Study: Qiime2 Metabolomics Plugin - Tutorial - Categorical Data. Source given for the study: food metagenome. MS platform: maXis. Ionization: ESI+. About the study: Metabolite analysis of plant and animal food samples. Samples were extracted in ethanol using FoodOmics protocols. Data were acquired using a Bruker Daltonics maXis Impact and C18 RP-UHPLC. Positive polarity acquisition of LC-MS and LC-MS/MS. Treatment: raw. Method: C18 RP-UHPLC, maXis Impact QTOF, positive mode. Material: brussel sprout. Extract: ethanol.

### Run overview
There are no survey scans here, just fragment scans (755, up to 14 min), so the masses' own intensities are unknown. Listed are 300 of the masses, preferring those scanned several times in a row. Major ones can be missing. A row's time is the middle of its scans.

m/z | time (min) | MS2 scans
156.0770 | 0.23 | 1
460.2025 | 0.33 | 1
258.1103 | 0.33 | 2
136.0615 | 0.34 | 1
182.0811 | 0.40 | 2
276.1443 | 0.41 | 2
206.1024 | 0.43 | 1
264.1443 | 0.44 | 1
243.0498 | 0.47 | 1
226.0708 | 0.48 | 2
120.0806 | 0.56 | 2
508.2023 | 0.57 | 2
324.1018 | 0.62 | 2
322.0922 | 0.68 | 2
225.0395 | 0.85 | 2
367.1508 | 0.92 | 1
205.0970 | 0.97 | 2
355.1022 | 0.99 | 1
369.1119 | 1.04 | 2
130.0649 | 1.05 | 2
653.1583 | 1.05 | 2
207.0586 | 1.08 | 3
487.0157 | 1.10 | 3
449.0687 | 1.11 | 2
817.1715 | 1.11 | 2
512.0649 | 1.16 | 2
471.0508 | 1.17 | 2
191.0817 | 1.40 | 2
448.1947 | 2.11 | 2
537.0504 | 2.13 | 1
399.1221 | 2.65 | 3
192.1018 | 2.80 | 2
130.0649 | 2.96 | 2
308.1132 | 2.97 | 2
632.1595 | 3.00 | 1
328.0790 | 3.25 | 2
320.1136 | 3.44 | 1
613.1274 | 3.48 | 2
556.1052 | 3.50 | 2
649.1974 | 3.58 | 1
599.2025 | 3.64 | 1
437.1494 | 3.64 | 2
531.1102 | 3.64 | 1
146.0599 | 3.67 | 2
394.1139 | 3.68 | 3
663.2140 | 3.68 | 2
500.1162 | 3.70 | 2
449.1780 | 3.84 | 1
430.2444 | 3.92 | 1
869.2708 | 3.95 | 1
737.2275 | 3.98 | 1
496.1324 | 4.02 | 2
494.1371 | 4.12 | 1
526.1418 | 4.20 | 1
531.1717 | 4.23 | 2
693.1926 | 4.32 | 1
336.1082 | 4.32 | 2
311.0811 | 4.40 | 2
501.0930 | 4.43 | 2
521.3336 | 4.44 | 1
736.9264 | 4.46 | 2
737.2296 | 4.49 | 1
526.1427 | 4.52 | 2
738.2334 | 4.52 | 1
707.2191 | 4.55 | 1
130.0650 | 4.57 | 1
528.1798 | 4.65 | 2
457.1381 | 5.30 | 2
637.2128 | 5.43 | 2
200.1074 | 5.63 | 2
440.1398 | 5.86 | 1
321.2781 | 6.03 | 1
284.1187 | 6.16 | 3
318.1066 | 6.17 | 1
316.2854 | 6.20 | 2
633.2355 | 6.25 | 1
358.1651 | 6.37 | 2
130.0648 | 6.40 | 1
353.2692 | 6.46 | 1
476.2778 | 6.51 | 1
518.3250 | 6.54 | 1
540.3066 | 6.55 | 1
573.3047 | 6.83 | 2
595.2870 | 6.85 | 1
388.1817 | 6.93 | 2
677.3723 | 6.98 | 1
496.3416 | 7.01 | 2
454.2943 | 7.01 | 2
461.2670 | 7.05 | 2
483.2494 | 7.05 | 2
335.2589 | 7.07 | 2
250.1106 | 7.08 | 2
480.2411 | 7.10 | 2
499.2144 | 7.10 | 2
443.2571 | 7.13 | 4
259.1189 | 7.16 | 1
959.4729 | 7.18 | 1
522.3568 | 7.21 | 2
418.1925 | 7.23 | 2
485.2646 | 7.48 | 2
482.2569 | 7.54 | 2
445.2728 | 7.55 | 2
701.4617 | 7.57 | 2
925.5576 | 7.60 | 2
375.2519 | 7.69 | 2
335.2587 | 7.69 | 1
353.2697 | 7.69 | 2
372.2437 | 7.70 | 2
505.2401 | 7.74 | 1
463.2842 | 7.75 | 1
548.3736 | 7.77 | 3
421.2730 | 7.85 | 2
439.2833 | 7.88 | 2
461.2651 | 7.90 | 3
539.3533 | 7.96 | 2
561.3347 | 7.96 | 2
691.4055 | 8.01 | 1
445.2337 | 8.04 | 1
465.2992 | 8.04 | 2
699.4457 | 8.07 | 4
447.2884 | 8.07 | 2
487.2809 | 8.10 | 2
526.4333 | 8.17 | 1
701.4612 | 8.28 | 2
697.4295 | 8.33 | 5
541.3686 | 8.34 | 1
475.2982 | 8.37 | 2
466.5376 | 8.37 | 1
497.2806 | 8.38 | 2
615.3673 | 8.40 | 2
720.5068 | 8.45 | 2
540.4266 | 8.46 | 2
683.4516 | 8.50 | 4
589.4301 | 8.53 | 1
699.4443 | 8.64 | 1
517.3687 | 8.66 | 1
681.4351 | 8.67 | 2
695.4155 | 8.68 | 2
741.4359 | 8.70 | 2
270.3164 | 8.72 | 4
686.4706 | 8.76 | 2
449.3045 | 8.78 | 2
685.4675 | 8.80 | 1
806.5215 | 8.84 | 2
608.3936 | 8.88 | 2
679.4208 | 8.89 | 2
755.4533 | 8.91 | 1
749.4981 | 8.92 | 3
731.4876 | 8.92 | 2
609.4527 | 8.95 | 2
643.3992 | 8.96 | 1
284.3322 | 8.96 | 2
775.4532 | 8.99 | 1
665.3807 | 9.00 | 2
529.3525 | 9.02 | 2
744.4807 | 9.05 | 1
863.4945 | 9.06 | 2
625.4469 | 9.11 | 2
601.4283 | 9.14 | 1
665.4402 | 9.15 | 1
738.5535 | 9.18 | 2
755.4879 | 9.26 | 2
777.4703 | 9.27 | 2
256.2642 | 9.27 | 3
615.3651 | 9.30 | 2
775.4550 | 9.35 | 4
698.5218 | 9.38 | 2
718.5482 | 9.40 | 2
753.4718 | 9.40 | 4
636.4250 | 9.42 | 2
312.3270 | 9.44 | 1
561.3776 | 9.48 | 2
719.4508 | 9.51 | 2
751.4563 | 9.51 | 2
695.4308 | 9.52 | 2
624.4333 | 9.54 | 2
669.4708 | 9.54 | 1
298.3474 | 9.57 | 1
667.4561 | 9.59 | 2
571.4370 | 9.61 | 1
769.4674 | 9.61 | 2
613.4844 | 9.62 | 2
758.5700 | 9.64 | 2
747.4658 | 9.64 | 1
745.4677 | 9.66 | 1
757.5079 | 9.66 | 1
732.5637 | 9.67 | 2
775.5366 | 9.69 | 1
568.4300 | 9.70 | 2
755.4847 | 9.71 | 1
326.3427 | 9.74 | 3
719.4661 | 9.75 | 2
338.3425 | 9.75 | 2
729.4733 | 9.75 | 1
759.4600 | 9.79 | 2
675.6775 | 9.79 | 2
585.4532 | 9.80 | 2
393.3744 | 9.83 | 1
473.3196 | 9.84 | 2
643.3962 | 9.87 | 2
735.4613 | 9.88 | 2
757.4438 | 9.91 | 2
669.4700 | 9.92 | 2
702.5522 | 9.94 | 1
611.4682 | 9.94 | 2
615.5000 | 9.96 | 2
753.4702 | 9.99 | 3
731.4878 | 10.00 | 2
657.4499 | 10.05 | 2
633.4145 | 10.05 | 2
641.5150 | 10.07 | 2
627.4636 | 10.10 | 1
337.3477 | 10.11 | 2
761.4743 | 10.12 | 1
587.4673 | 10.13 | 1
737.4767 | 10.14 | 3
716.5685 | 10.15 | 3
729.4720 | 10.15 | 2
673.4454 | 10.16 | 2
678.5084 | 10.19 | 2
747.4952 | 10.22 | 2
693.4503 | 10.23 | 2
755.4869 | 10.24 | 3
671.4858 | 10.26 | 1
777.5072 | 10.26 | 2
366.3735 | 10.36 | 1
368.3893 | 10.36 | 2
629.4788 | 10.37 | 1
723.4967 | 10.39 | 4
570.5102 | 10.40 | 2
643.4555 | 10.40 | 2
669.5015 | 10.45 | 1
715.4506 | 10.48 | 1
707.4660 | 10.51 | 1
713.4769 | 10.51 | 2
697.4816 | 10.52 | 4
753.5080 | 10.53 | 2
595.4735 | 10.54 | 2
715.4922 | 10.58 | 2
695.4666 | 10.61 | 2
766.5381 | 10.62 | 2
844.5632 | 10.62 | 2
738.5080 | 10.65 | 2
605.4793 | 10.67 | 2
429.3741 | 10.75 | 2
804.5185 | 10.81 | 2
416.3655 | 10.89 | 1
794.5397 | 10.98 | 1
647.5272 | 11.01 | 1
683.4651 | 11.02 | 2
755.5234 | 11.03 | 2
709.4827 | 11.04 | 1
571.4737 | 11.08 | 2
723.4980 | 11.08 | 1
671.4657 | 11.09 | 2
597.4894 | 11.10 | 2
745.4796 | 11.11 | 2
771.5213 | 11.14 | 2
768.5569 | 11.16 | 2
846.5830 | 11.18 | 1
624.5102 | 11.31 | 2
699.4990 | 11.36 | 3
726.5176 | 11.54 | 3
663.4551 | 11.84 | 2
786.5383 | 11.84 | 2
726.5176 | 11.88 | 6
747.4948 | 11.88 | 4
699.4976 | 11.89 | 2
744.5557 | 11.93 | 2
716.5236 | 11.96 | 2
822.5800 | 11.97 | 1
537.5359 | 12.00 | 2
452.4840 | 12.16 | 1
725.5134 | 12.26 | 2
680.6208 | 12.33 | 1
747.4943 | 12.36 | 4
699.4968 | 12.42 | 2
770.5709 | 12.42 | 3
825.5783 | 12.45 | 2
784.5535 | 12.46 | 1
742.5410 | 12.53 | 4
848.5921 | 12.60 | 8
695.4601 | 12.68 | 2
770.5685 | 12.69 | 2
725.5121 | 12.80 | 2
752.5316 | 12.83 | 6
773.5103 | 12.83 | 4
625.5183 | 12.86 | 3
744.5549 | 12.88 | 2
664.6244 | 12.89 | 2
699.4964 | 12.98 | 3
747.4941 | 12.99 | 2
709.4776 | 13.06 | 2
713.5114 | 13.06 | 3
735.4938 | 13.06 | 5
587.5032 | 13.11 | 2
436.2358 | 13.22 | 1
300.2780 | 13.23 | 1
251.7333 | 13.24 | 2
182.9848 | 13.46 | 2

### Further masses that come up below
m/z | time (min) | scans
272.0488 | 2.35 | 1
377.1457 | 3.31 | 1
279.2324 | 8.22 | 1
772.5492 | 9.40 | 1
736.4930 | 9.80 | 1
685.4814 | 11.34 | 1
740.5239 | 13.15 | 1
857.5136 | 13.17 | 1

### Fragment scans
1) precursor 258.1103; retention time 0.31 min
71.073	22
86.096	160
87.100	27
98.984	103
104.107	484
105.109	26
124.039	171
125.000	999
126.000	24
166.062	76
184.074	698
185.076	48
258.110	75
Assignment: Putatively Glycero-3-phosphocholine (C8H20NO6P, [M+H]+): C[N+](C)(C)CCOP(=O)([O-])OCC(O)CO.
Peaks:
86.096 C5H12N+
98.984 H4O4P+
104.107 C5H14NO+ choline
125.000 C2H6O4P+
166.062 C5H13NO3P+ (*P(=O)([O-])OCC[N+](C)(C)C)
184.074 C5H15NO4P+ phosphocholine head group
258.110 precursor

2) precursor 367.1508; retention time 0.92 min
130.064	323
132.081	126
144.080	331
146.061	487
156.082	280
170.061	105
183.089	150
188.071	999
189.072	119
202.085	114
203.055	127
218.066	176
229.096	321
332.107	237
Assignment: [M+H]+ of C17H22N2O7, probably 1-beta-D-Glucopyranosyl-L-tryptophan, NC(Cc1cn(C2OC(CO)C(O)C(O)C2O)c2ccccc12)C(=O)O. Class: Nucleoside and nucleotide analogues.
Structure candidates for C17H22N2O7 [M+H]+, most likely first:
1-beta-D-Glucopyranosyl-L-tryptophan, NC(Cc1cn(C2OC(CO)C(O)C(O)C2O)c2ccccc12)C(=O)O 70%
Tryptophan 2-C-mannoside, NC(Cc1c(C2OC(CO)C(O)C(O)C2O)[nH]c2ccccc12)C(=O)O 9%
other 21%
Peaks:
130.064 C9H8N+ indolylmethyl (quinolinium)
132.081 C9H10N+
144.080 C10H10N+
156.082 C11H10N+
170.061 C11H8NO+
183.089 C9H13NO3+•
188.071 C11H10NO2+
202.085 C12H12NO2+
203.055 C8H11O6+
218.066 C8H12NO6+
229.096 C13H13N2O2+

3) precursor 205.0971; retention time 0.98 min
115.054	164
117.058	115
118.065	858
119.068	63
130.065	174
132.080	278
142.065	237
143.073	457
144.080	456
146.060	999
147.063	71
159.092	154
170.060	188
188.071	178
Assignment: C11H12N2O2, seen as [M+H]+. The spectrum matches Tryptophan, NC(Cc1c[nH]c2ccccc12)C(=O)O (MSI level 2). Class: Organoheterocyclic compounds / Indoles and derivatives.
Peaks:
115.054 C9H7+
117.058 C8H7N+•
118.065 C8H8N+ (*c1c[nH]c2ccccc12)
130.065 C9H8N+ indolylmethyl (quinolinium)
132.080 C9H10N+ (*Cc1c[nH]c2ccccc12)
142.065 C10H8N+
143.073 C10H9N+•
144.080 C10H10N+
146.060 C9H8NO+
159.092 C10H11N2+ tryptophan immonium
170.060 C11H8NO+
188.071 C11H10NO2+

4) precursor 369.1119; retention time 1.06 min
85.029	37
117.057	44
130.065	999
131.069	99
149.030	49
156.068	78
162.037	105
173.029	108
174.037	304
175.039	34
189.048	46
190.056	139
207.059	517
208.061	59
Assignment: [M+H]+ of C16H20N2O6S, probably 3-Indolylmethyldesulfoglucosinolate, OCC1OC(SC(Cc2c[nH]c3ccccc23)=NO)C(O)C(O)C1O.
Structure candidates for C16H20N2O6S [M+H]+, most likely first:
3-Indolylmethyldesulfoglucosinolate, OCC1OC(SC(Cc2c[nH]c3ccccc23)=NO)C(O)C(O)C1O 77%
other 23%
Peaks:
130.065 C9H8N+ indolylmethyl (quinolinium)
162.037 C9H8NS+
173.029 C10H7NS+•
174.037 C10H8NS+
189.048 C10H9N2S+
190.056 C10H10N2S+•
207.059 C10H11N2OS+ (*SC(Cc1c[nH]c2ccccc12)=NO)

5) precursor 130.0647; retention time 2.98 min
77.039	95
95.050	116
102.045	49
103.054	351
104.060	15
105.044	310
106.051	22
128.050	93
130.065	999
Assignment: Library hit: Quinoline; C9H7N; [M+H]+; c1ccc2ncccc2c1. The spectrum does not separate it from Isoquinoline (c1ccc2cnccc2c1).
Peaks:
77.039 C6H5+
103.054 C8H7+
130.065 precursor

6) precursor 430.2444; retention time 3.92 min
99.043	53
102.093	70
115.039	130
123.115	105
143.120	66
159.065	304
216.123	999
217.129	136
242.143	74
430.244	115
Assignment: [M+H]+ of C21H35NO8, probably COC(=O)CCC(=O)OCCN1C(C)(C)CC(OC(=O)CCC(=O)OC)CC1(C)C. Class: Carboxylic acids and derivatives.
Structure candidates for C21H35NO8 [M+H]+, most likely first:
COC(=O)CCC(=O)OCCN1C(C)(C)CC(OC(=O)CCC(=O)OC)CC1(C)C 78%
other 22%
Peaks:
99.043 C5H7O2+
115.039 C5H7O3+ (*C(=O)CCC(=O)OC)
159.065 C7H11O4+ (*CCOC(=O)CCC(=O)OC)
216.123 C10H18NO4+
430.244 precursor

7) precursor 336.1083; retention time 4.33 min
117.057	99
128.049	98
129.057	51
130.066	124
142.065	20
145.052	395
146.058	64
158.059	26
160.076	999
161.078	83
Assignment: Tentatively COn1cc(CC2(O)C(=O)OC3C(O)COC32O)c2ccccc21 or a related isomer (C16H17NO7, [M+H]+).
Peaks:
128.049 C9H6N+
130.066 C9H8N+
145.052 C9H7NO+•
160.076 C10H10NO+

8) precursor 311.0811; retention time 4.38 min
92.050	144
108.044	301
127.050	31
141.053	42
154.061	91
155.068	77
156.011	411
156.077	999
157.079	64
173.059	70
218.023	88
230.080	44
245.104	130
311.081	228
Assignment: [M+H]+ of C12H14N4O4S, probably Sulfadimethoxine, COc1cc(NS(=O)(=O)c2ccc(N)cc2)nc(OC)n1. Class: Benzene and substituted derivatives.
Structure candidates for C12H14N4O4S [M+H]+, most likely first:
Sulfadimethoxine, COc1cc(NS(=O)(=O)c2ccc(N)cc2)nc(OC)n1 79%
sulphamoprine, COc1cc(OC)nc(NS(=O)(=O)c2ccc(N)cc2)n1 9%
Sulfadoxine, COc1ncnc(NS(=O)(=O)c2ccc(N)cc2)c1OC 5%
other 7%
Peaks:
92.050 C6H6N+ (*c1ccc(N)cc1)
108.044 C6H6NO+
154.061 C6H8N3O2+ (*Nc1cc(OC)nc(OC)n1)
156.011 C6H6NO2S+ (*S(=O)(=O)c1ccc(N)cc1)
156.077 C6H10N3O2+ (*Nc1cc(OC)nc(OC)n1)
218.023 C6H8N3O4S+ (*S(=O)(=O)Nc1cc(OC)nc(OC)n1)
245.104 C12H13N4O2+
311.081 precursor

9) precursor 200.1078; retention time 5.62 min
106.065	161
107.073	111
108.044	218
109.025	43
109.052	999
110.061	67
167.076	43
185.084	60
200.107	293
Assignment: Tentatively 3-(4-methylanilino)phenol, Cc1ccc(Nc2cccc(O)c2)cc1 or a related isomer (C13H13NO, [M+H]+). Class: Benzene and substituted derivatives.
Peaks:
106.065 C7H8N+
107.073 C7H9N+•
108.044 C6H6NO+
109.052 C6H7NO+•
110.061 C6H8NO+
200.107 precursor

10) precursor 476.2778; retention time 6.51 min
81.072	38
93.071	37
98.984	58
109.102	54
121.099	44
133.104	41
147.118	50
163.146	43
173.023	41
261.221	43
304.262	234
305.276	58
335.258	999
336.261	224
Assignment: lysophosphatidylethanolamine; LPE 18:3; C23H42NO7P; [M+H]+.
Peaks:
98.984 H4O4P+
109.102 C8H13+
261.221 C18H29O+
304.262 C20H34NO+
335.258 C21H35O3+

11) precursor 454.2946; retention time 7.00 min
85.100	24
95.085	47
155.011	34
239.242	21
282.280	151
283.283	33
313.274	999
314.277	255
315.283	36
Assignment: Level 3: LPE 16:0 | C21H44NO7P | [M+H]+.
Peaks:
95.085 C7H11+
282.280 C18H36NO+
313.274 C19H37O3+

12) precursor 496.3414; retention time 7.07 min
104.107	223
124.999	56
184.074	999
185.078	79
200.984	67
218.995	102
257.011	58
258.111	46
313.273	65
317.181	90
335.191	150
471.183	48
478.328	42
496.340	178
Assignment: lysophosphatidylcholine; LPC 16:0; C24H50NO7P; [M+H]+.
Peaks:
104.107 C5H14NO+
124.999 C2H6O4P+
184.074 C5H15NO4P+
313.273 C19H37O3+
478.328 C24H49NO6P+
496.340 precursor

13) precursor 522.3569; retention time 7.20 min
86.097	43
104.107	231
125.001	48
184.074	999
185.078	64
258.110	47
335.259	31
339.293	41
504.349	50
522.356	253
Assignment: [M+H]+ of LPC 18:1, C26H52NO7P (rule-based lipid annotation).
Peaks:
86.097 C5H12N+
104.107 C5H14NO+
125.001 C2H6O4P+
184.074 C5H15NO4P+
522.356 precursor

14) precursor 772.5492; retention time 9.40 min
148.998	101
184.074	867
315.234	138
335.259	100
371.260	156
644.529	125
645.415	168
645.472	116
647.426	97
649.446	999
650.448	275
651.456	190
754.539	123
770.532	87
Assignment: Probably PC 34:3;O, C42H78NO9P, as [M+H]+.
Peaks:
315.234 C21H31O2+
335.259 C21H35O3+
371.260 C24H35O3+
645.415 C34H62O9P+
647.426 C34H64O9P+
649.446 C34H66O9P+
651.456 C34H68O9P+
754.539 C42H77NO8P+

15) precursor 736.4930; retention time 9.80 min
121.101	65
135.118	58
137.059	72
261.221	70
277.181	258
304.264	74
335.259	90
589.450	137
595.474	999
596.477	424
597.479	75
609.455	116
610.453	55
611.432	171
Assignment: phosphatidylethanolamine; PE 36:6; C41H70NO8P; [M+H]+. Sum composition; the individual chains are not resolved.
Peaks:
121.101 C9H13+
135.118 C10H15+
137.059 C8H9O2+
261.221 C18H29O+
277.181 C17H25O3+
304.264 C20H34NO+
335.259 C21H35O3+
595.474 C39H63O4+
609.455 C39H61O5+

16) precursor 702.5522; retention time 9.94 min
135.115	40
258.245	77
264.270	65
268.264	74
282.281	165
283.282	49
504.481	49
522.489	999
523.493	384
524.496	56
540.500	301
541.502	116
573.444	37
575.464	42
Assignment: A weak lead: HexCer 33:1;O3, C39H75NO9, [M+H]+.
Peaks:
264.270 C18H34N+
268.264 C17H34NO+
282.281 C18H36NO+
504.481 C33H62NO2+
522.489 C33H64NO3+
540.500 C33H66NO4+
575.464 C36H63O5+

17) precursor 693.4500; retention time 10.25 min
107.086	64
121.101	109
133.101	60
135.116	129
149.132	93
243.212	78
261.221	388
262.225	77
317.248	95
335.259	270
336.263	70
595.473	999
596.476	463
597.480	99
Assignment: Probably PA 36:6, C39H65O8P, as [M+H]+.
Peaks:
107.086 C8H11+
121.101 C9H13+
133.101 C10H13+
135.116 C10H15+
149.132 C11H17+
243.212 C18H27+
261.221 C18H29O+
317.248 C21H33O2+
335.259 C21H35O3+
595.473 C39H63O4+

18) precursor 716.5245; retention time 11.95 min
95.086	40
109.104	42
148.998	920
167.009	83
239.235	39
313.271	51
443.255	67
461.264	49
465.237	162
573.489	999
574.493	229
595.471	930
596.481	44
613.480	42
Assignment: Tentatively CCC=CCC=CCC=CCCCCCCCC(=O)OC(COC(=O)CCCCCCCCCCCCCCC)COP(=O)(O)OCC or a related isomer (C39H71O8P, [M+NH4]+).
Peaks:
95.086 C7H11+
167.009 C4H8O5P+
313.271 C19H37O3+
443.255 C23H40O6P+
461.264 C23H42O7P+
573.489 C37H65O4+
595.471 C32H68O7P+
596.481 C35H67NO4P+

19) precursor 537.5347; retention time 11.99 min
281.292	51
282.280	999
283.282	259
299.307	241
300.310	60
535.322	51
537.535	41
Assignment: Tentatively N-[2-(hexadecanoylamino)ethyl]hexadecanamide, CCCCCCCCCCCCCCCC(=O)NCCNC(=O)CCCCCCCCCCCCCCC or a related isomer (C34H68N2O2, [M+H]+). Class: Fatty Acyls.
Peaks:
282.280 C18H36NO+
299.307 C18H39N2O+
537.535 precursor

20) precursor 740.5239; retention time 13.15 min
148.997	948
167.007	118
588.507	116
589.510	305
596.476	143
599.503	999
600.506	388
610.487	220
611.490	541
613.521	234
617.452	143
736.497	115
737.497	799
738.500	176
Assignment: Lipid: PE 36:4 (C41H74NO8P, [M+H]+).
Peaks:
588.507 C34H71NO4P+
599.503 C39H67O4+
613.521 C40H69O4+
617.452 C34H66O7P+

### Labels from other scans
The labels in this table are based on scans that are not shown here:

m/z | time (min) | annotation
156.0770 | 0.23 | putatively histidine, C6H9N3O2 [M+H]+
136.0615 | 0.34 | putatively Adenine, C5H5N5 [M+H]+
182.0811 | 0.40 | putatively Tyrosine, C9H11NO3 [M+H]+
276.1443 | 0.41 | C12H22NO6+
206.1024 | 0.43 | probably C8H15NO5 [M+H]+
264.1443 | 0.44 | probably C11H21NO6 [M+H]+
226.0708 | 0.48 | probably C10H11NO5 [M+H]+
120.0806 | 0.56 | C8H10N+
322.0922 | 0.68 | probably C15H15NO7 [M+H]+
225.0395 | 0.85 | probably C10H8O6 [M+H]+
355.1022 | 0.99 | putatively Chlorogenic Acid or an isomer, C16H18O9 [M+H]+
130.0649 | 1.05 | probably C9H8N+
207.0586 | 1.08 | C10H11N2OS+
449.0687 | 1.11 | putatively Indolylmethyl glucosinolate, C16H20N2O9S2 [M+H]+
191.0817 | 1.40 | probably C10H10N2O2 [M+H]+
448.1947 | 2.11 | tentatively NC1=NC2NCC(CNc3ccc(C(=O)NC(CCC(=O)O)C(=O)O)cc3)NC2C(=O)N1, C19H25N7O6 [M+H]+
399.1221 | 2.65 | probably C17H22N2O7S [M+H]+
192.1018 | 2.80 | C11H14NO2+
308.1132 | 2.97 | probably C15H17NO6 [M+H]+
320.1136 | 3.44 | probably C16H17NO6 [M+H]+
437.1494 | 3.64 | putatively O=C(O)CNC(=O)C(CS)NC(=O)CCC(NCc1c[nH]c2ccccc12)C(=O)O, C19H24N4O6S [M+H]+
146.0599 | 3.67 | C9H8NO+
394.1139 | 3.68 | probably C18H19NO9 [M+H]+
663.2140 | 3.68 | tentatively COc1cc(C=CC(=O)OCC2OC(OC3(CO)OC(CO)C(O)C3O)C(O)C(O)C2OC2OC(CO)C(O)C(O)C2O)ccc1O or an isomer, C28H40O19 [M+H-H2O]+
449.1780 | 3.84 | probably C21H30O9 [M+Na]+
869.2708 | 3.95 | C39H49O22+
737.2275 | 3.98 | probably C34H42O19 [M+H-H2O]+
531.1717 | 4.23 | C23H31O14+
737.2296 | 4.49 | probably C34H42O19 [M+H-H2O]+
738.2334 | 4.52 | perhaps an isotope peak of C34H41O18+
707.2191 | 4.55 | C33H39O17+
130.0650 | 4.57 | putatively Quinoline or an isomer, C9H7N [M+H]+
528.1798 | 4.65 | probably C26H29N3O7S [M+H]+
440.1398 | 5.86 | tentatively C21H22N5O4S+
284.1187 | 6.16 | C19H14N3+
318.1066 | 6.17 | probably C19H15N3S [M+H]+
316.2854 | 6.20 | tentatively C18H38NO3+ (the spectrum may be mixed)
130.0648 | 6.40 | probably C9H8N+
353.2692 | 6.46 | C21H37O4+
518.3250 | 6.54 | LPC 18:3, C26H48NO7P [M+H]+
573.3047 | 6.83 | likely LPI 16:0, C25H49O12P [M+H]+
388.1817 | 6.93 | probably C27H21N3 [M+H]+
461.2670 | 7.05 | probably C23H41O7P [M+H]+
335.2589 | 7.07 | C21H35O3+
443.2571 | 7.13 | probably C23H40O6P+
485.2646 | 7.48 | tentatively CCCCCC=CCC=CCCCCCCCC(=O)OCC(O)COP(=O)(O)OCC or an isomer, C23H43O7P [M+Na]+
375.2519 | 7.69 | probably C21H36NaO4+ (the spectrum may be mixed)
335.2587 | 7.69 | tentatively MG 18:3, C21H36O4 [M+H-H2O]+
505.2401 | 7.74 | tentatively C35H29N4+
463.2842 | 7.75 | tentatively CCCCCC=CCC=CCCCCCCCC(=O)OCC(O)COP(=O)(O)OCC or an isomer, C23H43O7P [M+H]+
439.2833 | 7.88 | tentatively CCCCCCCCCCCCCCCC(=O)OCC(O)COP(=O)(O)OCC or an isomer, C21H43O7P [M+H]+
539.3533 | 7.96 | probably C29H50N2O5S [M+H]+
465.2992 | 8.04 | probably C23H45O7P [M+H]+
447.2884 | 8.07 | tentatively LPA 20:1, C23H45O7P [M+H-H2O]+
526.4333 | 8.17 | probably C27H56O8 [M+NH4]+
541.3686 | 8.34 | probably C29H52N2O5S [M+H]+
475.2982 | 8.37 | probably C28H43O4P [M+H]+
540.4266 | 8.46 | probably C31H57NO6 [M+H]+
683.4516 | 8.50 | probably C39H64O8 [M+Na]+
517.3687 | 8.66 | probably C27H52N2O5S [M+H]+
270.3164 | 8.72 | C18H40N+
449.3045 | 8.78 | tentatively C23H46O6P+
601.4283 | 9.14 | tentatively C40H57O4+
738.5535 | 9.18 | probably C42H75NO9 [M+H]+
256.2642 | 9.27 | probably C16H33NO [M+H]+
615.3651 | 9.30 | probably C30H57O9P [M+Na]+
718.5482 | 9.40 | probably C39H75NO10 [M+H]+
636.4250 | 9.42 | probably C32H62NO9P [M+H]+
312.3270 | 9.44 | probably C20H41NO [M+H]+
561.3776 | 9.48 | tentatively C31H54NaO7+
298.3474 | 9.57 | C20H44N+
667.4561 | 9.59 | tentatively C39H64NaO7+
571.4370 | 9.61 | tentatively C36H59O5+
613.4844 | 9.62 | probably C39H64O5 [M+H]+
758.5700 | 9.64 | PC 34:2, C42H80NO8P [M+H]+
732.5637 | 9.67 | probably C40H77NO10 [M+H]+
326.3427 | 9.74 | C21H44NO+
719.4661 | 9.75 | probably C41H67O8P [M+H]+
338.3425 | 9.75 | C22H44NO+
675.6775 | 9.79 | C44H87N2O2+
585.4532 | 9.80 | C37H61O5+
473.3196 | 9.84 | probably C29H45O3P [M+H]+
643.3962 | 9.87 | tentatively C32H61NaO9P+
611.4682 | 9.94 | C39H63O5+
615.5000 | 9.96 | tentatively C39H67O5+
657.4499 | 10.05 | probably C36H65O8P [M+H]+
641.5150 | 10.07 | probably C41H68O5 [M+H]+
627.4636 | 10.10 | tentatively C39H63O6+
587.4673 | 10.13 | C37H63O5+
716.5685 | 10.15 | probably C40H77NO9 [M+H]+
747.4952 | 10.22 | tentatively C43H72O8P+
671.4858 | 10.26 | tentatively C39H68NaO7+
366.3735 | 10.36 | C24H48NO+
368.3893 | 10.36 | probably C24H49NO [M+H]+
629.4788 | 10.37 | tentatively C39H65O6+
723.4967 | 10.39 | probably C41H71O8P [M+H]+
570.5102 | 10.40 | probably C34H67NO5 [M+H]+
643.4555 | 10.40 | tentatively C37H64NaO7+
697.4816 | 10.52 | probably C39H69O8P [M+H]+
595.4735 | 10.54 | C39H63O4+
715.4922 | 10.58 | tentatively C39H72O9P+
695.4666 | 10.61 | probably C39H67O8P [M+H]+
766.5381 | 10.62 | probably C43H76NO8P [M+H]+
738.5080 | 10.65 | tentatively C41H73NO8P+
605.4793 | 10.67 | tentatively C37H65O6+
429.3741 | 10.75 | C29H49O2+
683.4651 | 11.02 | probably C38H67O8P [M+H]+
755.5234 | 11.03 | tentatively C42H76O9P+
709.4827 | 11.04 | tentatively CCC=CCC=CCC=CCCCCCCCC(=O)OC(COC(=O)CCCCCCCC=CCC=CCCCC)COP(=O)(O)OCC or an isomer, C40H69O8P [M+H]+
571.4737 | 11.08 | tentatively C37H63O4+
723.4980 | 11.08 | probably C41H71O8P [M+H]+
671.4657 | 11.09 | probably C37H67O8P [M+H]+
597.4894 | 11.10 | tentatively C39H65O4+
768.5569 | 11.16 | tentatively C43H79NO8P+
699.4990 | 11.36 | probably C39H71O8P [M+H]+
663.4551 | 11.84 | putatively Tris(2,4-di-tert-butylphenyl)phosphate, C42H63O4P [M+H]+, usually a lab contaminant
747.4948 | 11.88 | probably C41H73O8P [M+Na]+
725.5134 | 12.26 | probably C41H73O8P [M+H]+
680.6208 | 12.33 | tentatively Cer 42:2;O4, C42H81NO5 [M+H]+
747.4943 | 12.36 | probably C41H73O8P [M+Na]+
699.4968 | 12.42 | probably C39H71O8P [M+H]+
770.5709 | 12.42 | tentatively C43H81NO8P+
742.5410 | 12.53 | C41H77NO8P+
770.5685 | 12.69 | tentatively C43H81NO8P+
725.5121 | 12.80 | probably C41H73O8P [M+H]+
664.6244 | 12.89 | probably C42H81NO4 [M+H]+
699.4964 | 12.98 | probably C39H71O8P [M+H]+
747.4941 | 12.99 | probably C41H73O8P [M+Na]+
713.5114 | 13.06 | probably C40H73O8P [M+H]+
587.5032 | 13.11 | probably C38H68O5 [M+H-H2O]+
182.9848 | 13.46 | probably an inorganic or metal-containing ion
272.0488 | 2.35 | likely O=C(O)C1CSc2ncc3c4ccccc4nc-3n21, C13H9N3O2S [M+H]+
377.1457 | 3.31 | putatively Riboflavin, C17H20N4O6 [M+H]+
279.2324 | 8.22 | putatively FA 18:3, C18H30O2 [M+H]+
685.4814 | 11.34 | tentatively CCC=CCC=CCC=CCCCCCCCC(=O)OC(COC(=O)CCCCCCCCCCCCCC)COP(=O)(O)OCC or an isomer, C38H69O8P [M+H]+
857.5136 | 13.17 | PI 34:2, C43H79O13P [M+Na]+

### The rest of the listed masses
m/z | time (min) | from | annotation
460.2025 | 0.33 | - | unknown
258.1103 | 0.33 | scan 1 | putatively Glycero-3-phosphocholine, C8H20NO6P [M+H]+
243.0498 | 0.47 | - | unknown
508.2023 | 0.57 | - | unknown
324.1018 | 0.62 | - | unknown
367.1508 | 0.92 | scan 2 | likely 1-beta-D-Glucopyranosyl-L-tryptophan, C17H22N2O7 [M+H]+
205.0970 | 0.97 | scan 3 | putatively Tryptophan, C11H12N2O2 [M+H]+
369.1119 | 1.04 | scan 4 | likely 3-Indolylmethyldesulfoglucosinolate, C16H20N2O6S [M+H]+
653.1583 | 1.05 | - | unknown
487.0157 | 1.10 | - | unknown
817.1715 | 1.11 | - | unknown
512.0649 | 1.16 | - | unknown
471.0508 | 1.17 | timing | probably [M+Na]+ of the molecule that gives 449.0687 (putatively Indolylmethyl glucosinolate)
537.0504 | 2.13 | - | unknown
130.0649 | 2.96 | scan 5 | putatively Quinoline or an isomer, C9H7N [M+H]+
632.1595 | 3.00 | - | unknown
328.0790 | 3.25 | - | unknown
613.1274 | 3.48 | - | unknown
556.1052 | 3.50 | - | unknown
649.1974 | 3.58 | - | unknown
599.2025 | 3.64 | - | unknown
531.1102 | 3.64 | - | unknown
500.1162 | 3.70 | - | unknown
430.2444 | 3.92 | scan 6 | likely COC(=O)CCC(=O)OCCN1C(C)(C)CC(OC(=O)CCC(=O)OC)CC1(C)C, C21H35NO8 [M+H]+, usually a lab contaminant
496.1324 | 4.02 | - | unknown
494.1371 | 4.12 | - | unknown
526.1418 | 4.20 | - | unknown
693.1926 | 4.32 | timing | probably [2M+Na]+ of the molecule that gives 336.1082 (tentatively COn1cc(CC2(O)C(=O)OC3C(O)COC32O)c2ccccc21 or an isomer)
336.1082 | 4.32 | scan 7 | tentatively COn1cc(CC2(O)C(=O)OC3C(O)COC32O)c2ccccc21 or an isomer, C16H17NO7 [M+H]+
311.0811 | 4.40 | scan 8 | likely Sulfadimethoxine, C12H14N4O4S [M+H]+, often an added standard
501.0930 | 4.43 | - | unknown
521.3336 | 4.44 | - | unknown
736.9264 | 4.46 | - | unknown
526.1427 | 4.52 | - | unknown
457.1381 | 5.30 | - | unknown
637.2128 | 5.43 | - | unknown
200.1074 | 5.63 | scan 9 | tentatively 3-(4-methylanilino)phenol or an isomer, C13H13NO [M+H]+
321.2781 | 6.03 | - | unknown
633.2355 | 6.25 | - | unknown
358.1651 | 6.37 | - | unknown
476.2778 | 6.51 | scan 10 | LPE 18:3, C23H42NO7P [M+H]+
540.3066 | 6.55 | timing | probably [M+Na]+ of the molecule that gives 518.3250 (LPC 18:3)
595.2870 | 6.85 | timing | probably [M+Na]+ of the molecule that gives 573.3047 (likely LPI 16:0)
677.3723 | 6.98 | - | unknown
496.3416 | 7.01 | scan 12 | LPC 16:0, C24H50NO7P [M+H]+
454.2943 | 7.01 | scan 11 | LPE 16:0, C21H44NO7P [M+H]+
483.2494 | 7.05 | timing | probably [M+Na]+ of the molecule that gives 461.2670 (C23H41O7P)
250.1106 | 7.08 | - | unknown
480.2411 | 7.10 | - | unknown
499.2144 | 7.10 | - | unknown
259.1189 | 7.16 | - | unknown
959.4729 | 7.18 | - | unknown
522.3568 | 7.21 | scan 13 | LPC 18:1, C26H52NO7P [M+H]+
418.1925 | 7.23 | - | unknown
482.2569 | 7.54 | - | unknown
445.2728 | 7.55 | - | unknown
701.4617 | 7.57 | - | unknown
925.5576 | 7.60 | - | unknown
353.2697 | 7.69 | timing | probably [M+H]+ of the molecule that gives 335.2587 (tentatively MG 18:3)
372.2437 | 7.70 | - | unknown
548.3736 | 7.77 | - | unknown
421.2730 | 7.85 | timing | probably [M+H-H2O]+ of the molecule that gives 439.2833 (tentatively CCCCCCCCCCCCCCCC(=O)OCC(O)COP(=O)(O)OCC or an isomer)
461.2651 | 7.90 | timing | probably [M+Na]+ of the molecule that gives 439.2833 (tentatively CCCCCCCCCCCCCCCC(=O)OCC(O)COP(=O)(O)OCC or an isomer)
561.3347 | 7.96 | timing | probably [M+Na]+ of the molecule that gives 539.3533 (C29H50N2O5S)
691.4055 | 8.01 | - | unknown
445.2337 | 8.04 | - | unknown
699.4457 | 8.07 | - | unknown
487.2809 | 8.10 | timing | probably [M+Na]+ of the molecule that gives 465.2992 (C23H45O7P)
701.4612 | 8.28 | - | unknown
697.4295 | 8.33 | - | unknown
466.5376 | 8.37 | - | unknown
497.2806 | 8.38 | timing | probably [M+Na]+ of the molecule that gives 475.2982 (C28H43O4P)
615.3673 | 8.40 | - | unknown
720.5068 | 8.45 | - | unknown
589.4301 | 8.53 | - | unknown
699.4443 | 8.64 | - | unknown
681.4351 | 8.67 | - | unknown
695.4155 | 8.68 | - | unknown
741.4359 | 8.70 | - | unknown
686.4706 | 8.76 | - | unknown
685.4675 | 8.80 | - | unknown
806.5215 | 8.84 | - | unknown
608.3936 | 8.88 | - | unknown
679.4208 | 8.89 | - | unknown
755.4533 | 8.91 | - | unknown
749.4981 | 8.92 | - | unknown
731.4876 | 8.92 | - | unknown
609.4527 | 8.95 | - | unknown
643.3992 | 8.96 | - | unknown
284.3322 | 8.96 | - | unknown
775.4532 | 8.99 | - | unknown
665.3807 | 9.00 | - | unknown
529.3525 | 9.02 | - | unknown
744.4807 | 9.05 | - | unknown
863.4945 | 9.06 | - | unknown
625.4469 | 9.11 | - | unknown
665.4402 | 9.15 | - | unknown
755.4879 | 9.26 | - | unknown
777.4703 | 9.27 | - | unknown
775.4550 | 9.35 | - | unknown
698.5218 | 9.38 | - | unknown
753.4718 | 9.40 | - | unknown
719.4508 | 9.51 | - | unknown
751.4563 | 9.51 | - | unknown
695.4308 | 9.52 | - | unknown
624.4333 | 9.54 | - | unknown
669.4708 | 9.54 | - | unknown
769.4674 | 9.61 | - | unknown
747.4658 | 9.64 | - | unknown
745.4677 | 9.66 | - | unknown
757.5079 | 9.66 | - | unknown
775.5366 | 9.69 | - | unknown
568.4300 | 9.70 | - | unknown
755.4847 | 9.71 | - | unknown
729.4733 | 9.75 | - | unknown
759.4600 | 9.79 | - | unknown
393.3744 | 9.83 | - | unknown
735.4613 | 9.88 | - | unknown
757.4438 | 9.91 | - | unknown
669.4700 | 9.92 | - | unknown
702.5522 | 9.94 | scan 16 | tentatively HexCer 33:1;O3, C39H75NO9 [M+H]+
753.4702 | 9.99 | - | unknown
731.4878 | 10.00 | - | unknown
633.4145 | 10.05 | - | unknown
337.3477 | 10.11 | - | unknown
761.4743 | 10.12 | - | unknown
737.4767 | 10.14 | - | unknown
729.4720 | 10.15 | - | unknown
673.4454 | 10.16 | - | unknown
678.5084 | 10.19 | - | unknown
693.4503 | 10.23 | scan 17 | likely PA 36:6, C39H65O8P [M+H]+
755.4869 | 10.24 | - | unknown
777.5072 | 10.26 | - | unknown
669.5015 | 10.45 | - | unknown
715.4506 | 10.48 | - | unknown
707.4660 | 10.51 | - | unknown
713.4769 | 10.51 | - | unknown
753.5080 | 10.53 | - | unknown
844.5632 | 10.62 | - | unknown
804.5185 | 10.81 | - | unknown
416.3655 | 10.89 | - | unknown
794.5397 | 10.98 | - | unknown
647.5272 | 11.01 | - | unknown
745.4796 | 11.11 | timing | probably [M+Na]+ of the molecule that gives 723.4980 (C41H71O8P)
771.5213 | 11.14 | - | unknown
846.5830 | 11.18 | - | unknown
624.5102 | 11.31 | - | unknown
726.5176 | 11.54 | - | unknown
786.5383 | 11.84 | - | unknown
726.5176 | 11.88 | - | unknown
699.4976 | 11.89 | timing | probably [M+H]+ of the molecule that gives 716.5236 (C39H71O8P)
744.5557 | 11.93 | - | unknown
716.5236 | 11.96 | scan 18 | tentatively CCC=CCC=CCC=CCCCCCCCC(=O)OC(COC(=O)CCCCCCCCCCCCCCC)COP(=O)(O)OCC or an isomer, C39H71O8P [M+NH4]+
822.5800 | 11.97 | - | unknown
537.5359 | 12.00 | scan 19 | tentatively N-[2-(hexadecanoylamino)ethyl]hexadecanamide or an isomer, C34H68N2O2 [M+H]+, usually a lab contaminant
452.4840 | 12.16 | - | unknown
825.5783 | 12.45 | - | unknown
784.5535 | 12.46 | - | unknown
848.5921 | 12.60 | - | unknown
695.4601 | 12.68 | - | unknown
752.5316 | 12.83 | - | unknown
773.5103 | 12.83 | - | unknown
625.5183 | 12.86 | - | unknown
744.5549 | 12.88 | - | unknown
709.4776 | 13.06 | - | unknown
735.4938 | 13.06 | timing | probably [M+Na]+ of the molecule that gives 713.5114 (C40H73O8P)
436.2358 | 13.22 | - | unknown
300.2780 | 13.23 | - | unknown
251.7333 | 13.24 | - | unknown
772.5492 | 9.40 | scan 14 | likely PC 34:3;O, C42H78NO9P [M+H]+
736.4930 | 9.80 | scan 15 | PE 36:6, C41H70NO8P [M+H]+
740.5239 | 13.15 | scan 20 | PE 36:4, C41H74NO8P [M+H]+

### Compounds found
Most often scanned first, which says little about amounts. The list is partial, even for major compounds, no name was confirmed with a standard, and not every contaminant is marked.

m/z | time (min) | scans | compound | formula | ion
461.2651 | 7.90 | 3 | tentatively CCCCCCCCCCCCCCCC(=O)OCC(O)COP(=O)(O)OCC or an isomer | C21H43O7P | probably [M+Na]+
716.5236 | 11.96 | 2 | tentatively CCC=CCC=CCC=CCCCCCCCC(=O)OC(COC(=O)CCCCCCCCCCCCCCC)COP(=O)(O)OCC or an isomer | C39H71O8P | [M+NH4]+
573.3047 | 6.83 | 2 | likely LPI 16:0 | C25H49O12P | [M+H]+
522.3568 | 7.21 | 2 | LPC 18:1 | C26H52NO7P | [M+H]+
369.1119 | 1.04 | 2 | likely 3-Indolylmethyldesulfoglucosinolate | C16H20N2O6S | [M+H]+
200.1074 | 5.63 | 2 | tentatively 3-(4-methylanilino)phenol or an isomer | C13H13NO | [M+H]+
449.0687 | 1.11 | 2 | putatively Indolylmethyl glucosinolate | C16H20N2O9S2 | [M+H]+
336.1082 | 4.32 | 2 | tentatively COn1cc(CC2(O)C(=O)OC3C(O)COC32O)c2ccccc21 or an isomer | C16H17NO7 | [M+H]+
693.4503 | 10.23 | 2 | likely PA 36:6 | C39H65O8P | [M+H]+
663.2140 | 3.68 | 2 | tentatively COc1cc(C=CC(=O)OCC2OC(OC3(CO)OC(CO)C(O)C3O)C(O)C(O)C2OC2OC(CO)C(O)C(O)C2O)ccc1O or an isomer | C28H40O19 | [M+H-H2O]+
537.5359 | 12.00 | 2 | tentatively N-[2-(hexadecanoylamino)ethyl]hexadecanamide or an isomer, usually a lab contaminant | C34H68N2O2 | [M+H]+
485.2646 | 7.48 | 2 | tentatively CCCCCC=CCC=CCCCCCCCC(=O)OCC(O)COP(=O)(O)OCC or an isomer | C23H43O7P | [M+Na]+
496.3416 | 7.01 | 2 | LPC 16:0 | C24H50NO7P | [M+H]+
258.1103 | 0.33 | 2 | putatively Glycero-3-phosphocholine | C8H20NO6P | [M+H]+
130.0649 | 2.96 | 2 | putatively Quinoline or an isomer | C9H7N | [M+H]+
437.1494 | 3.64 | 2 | putatively O=C(O)CNC(=O)C(CS)NC(=O)CCC(NCc1c[nH]c2ccccc12)C(=O)O | C19H24N4O6S | [M+H]+
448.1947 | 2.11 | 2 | tentatively NC1=NC2NCC(CNc3ccc(C(=O)NC(CCC(=O)O)C(=O)O)cc3)NC2C(=O)N1 | C19H25N7O6 | [M+H]+
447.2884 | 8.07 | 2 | tentatively LPA 20:1 | C23H45O7P | [M+H-H2O]+
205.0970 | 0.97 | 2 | putatively Tryptophan | C11H12N2O2 | [M+H]+
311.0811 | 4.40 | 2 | likely Sulfadimethoxine, often an added standard | C12H14N4O4S | [M+H]+
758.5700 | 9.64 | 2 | PC 34:2 | C42H80NO8P | [M+H]+
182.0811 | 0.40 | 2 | putatively Tyrosine | C9H11NO3 | [M+H]+
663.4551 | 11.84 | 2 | putatively Tris(2,4-di-tert-butylphenyl)phosphate, usually a lab contaminant | C42H63O4P | [M+H]+
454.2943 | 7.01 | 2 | LPE 16:0 | C21H44NO7P | [M+H]+
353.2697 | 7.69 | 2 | tentatively MG 18:3 | C21H36O4 | probably [M+H]+
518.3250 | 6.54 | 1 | LPC 18:3 | C26H48NO7P | [M+H]+
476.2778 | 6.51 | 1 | LPE 18:3 | C23H42NO7P | [M+H]+
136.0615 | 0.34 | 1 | putatively Adenine | C5H5N5 | [M+H]+
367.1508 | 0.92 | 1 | likely 1-beta-D-Glucopyranosyl-L-tryptophan | C17H22N2O7 | [M+H]+
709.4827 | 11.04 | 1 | tentatively CCC=CCC=CCC=CCCCCCCCC(=O)OC(COC(=O)CCCCCCCC=CCC=CCCCC)COP(=O)(O)OCC or an isomer | C40H69O8P | [M+H]+
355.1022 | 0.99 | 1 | putatively Chlorogenic Acid or an isomer | C16H18O9 | [M+H]+
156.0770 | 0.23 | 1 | putatively histidine | C6H9N3O2 | [M+H]+
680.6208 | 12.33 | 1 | tentatively Cer 42:2;O4 | C42H81NO5 | [M+H]+
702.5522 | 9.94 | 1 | tentatively HexCer 33:1;O3 | C39H75NO9 | [M+H]+
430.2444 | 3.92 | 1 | likely COC(=O)CCC(=O)OCCN1C(C)(C)CC(OC(=O)CCC(=O)OC)CC1(C)C, usually a lab contaminant | C21H35NO8 | [M+H]+
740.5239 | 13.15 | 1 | PE 36:4 | C41H74NO8P | [M+H]+
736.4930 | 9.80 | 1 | PE 36:6 | C41H70NO8P | [M+H]+
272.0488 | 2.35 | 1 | likely O=C(O)C1CSc2ncc3c4ccccc4nc-3n21 | C13H9N3O2S | [M+H]+
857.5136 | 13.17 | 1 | PI 34:2 | C43H79O13P | [M+Na]+
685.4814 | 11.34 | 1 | tentatively CCC=CCC=CCC=CCCCCCCCC(=O)OC(COC(=O)CCCCCCCCCCCCCC)COP(=O)(O)OCC or an isomer | C38H69O8P | [M+H]+
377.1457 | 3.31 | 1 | putatively Riboflavin | C17H20N4O6 | [M+H]+
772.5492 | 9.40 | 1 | likely PC 34:3;O | C42H78NO9P | [M+H]+
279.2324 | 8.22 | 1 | putatively FA 18:3 | C18H30O2 | [M+H]+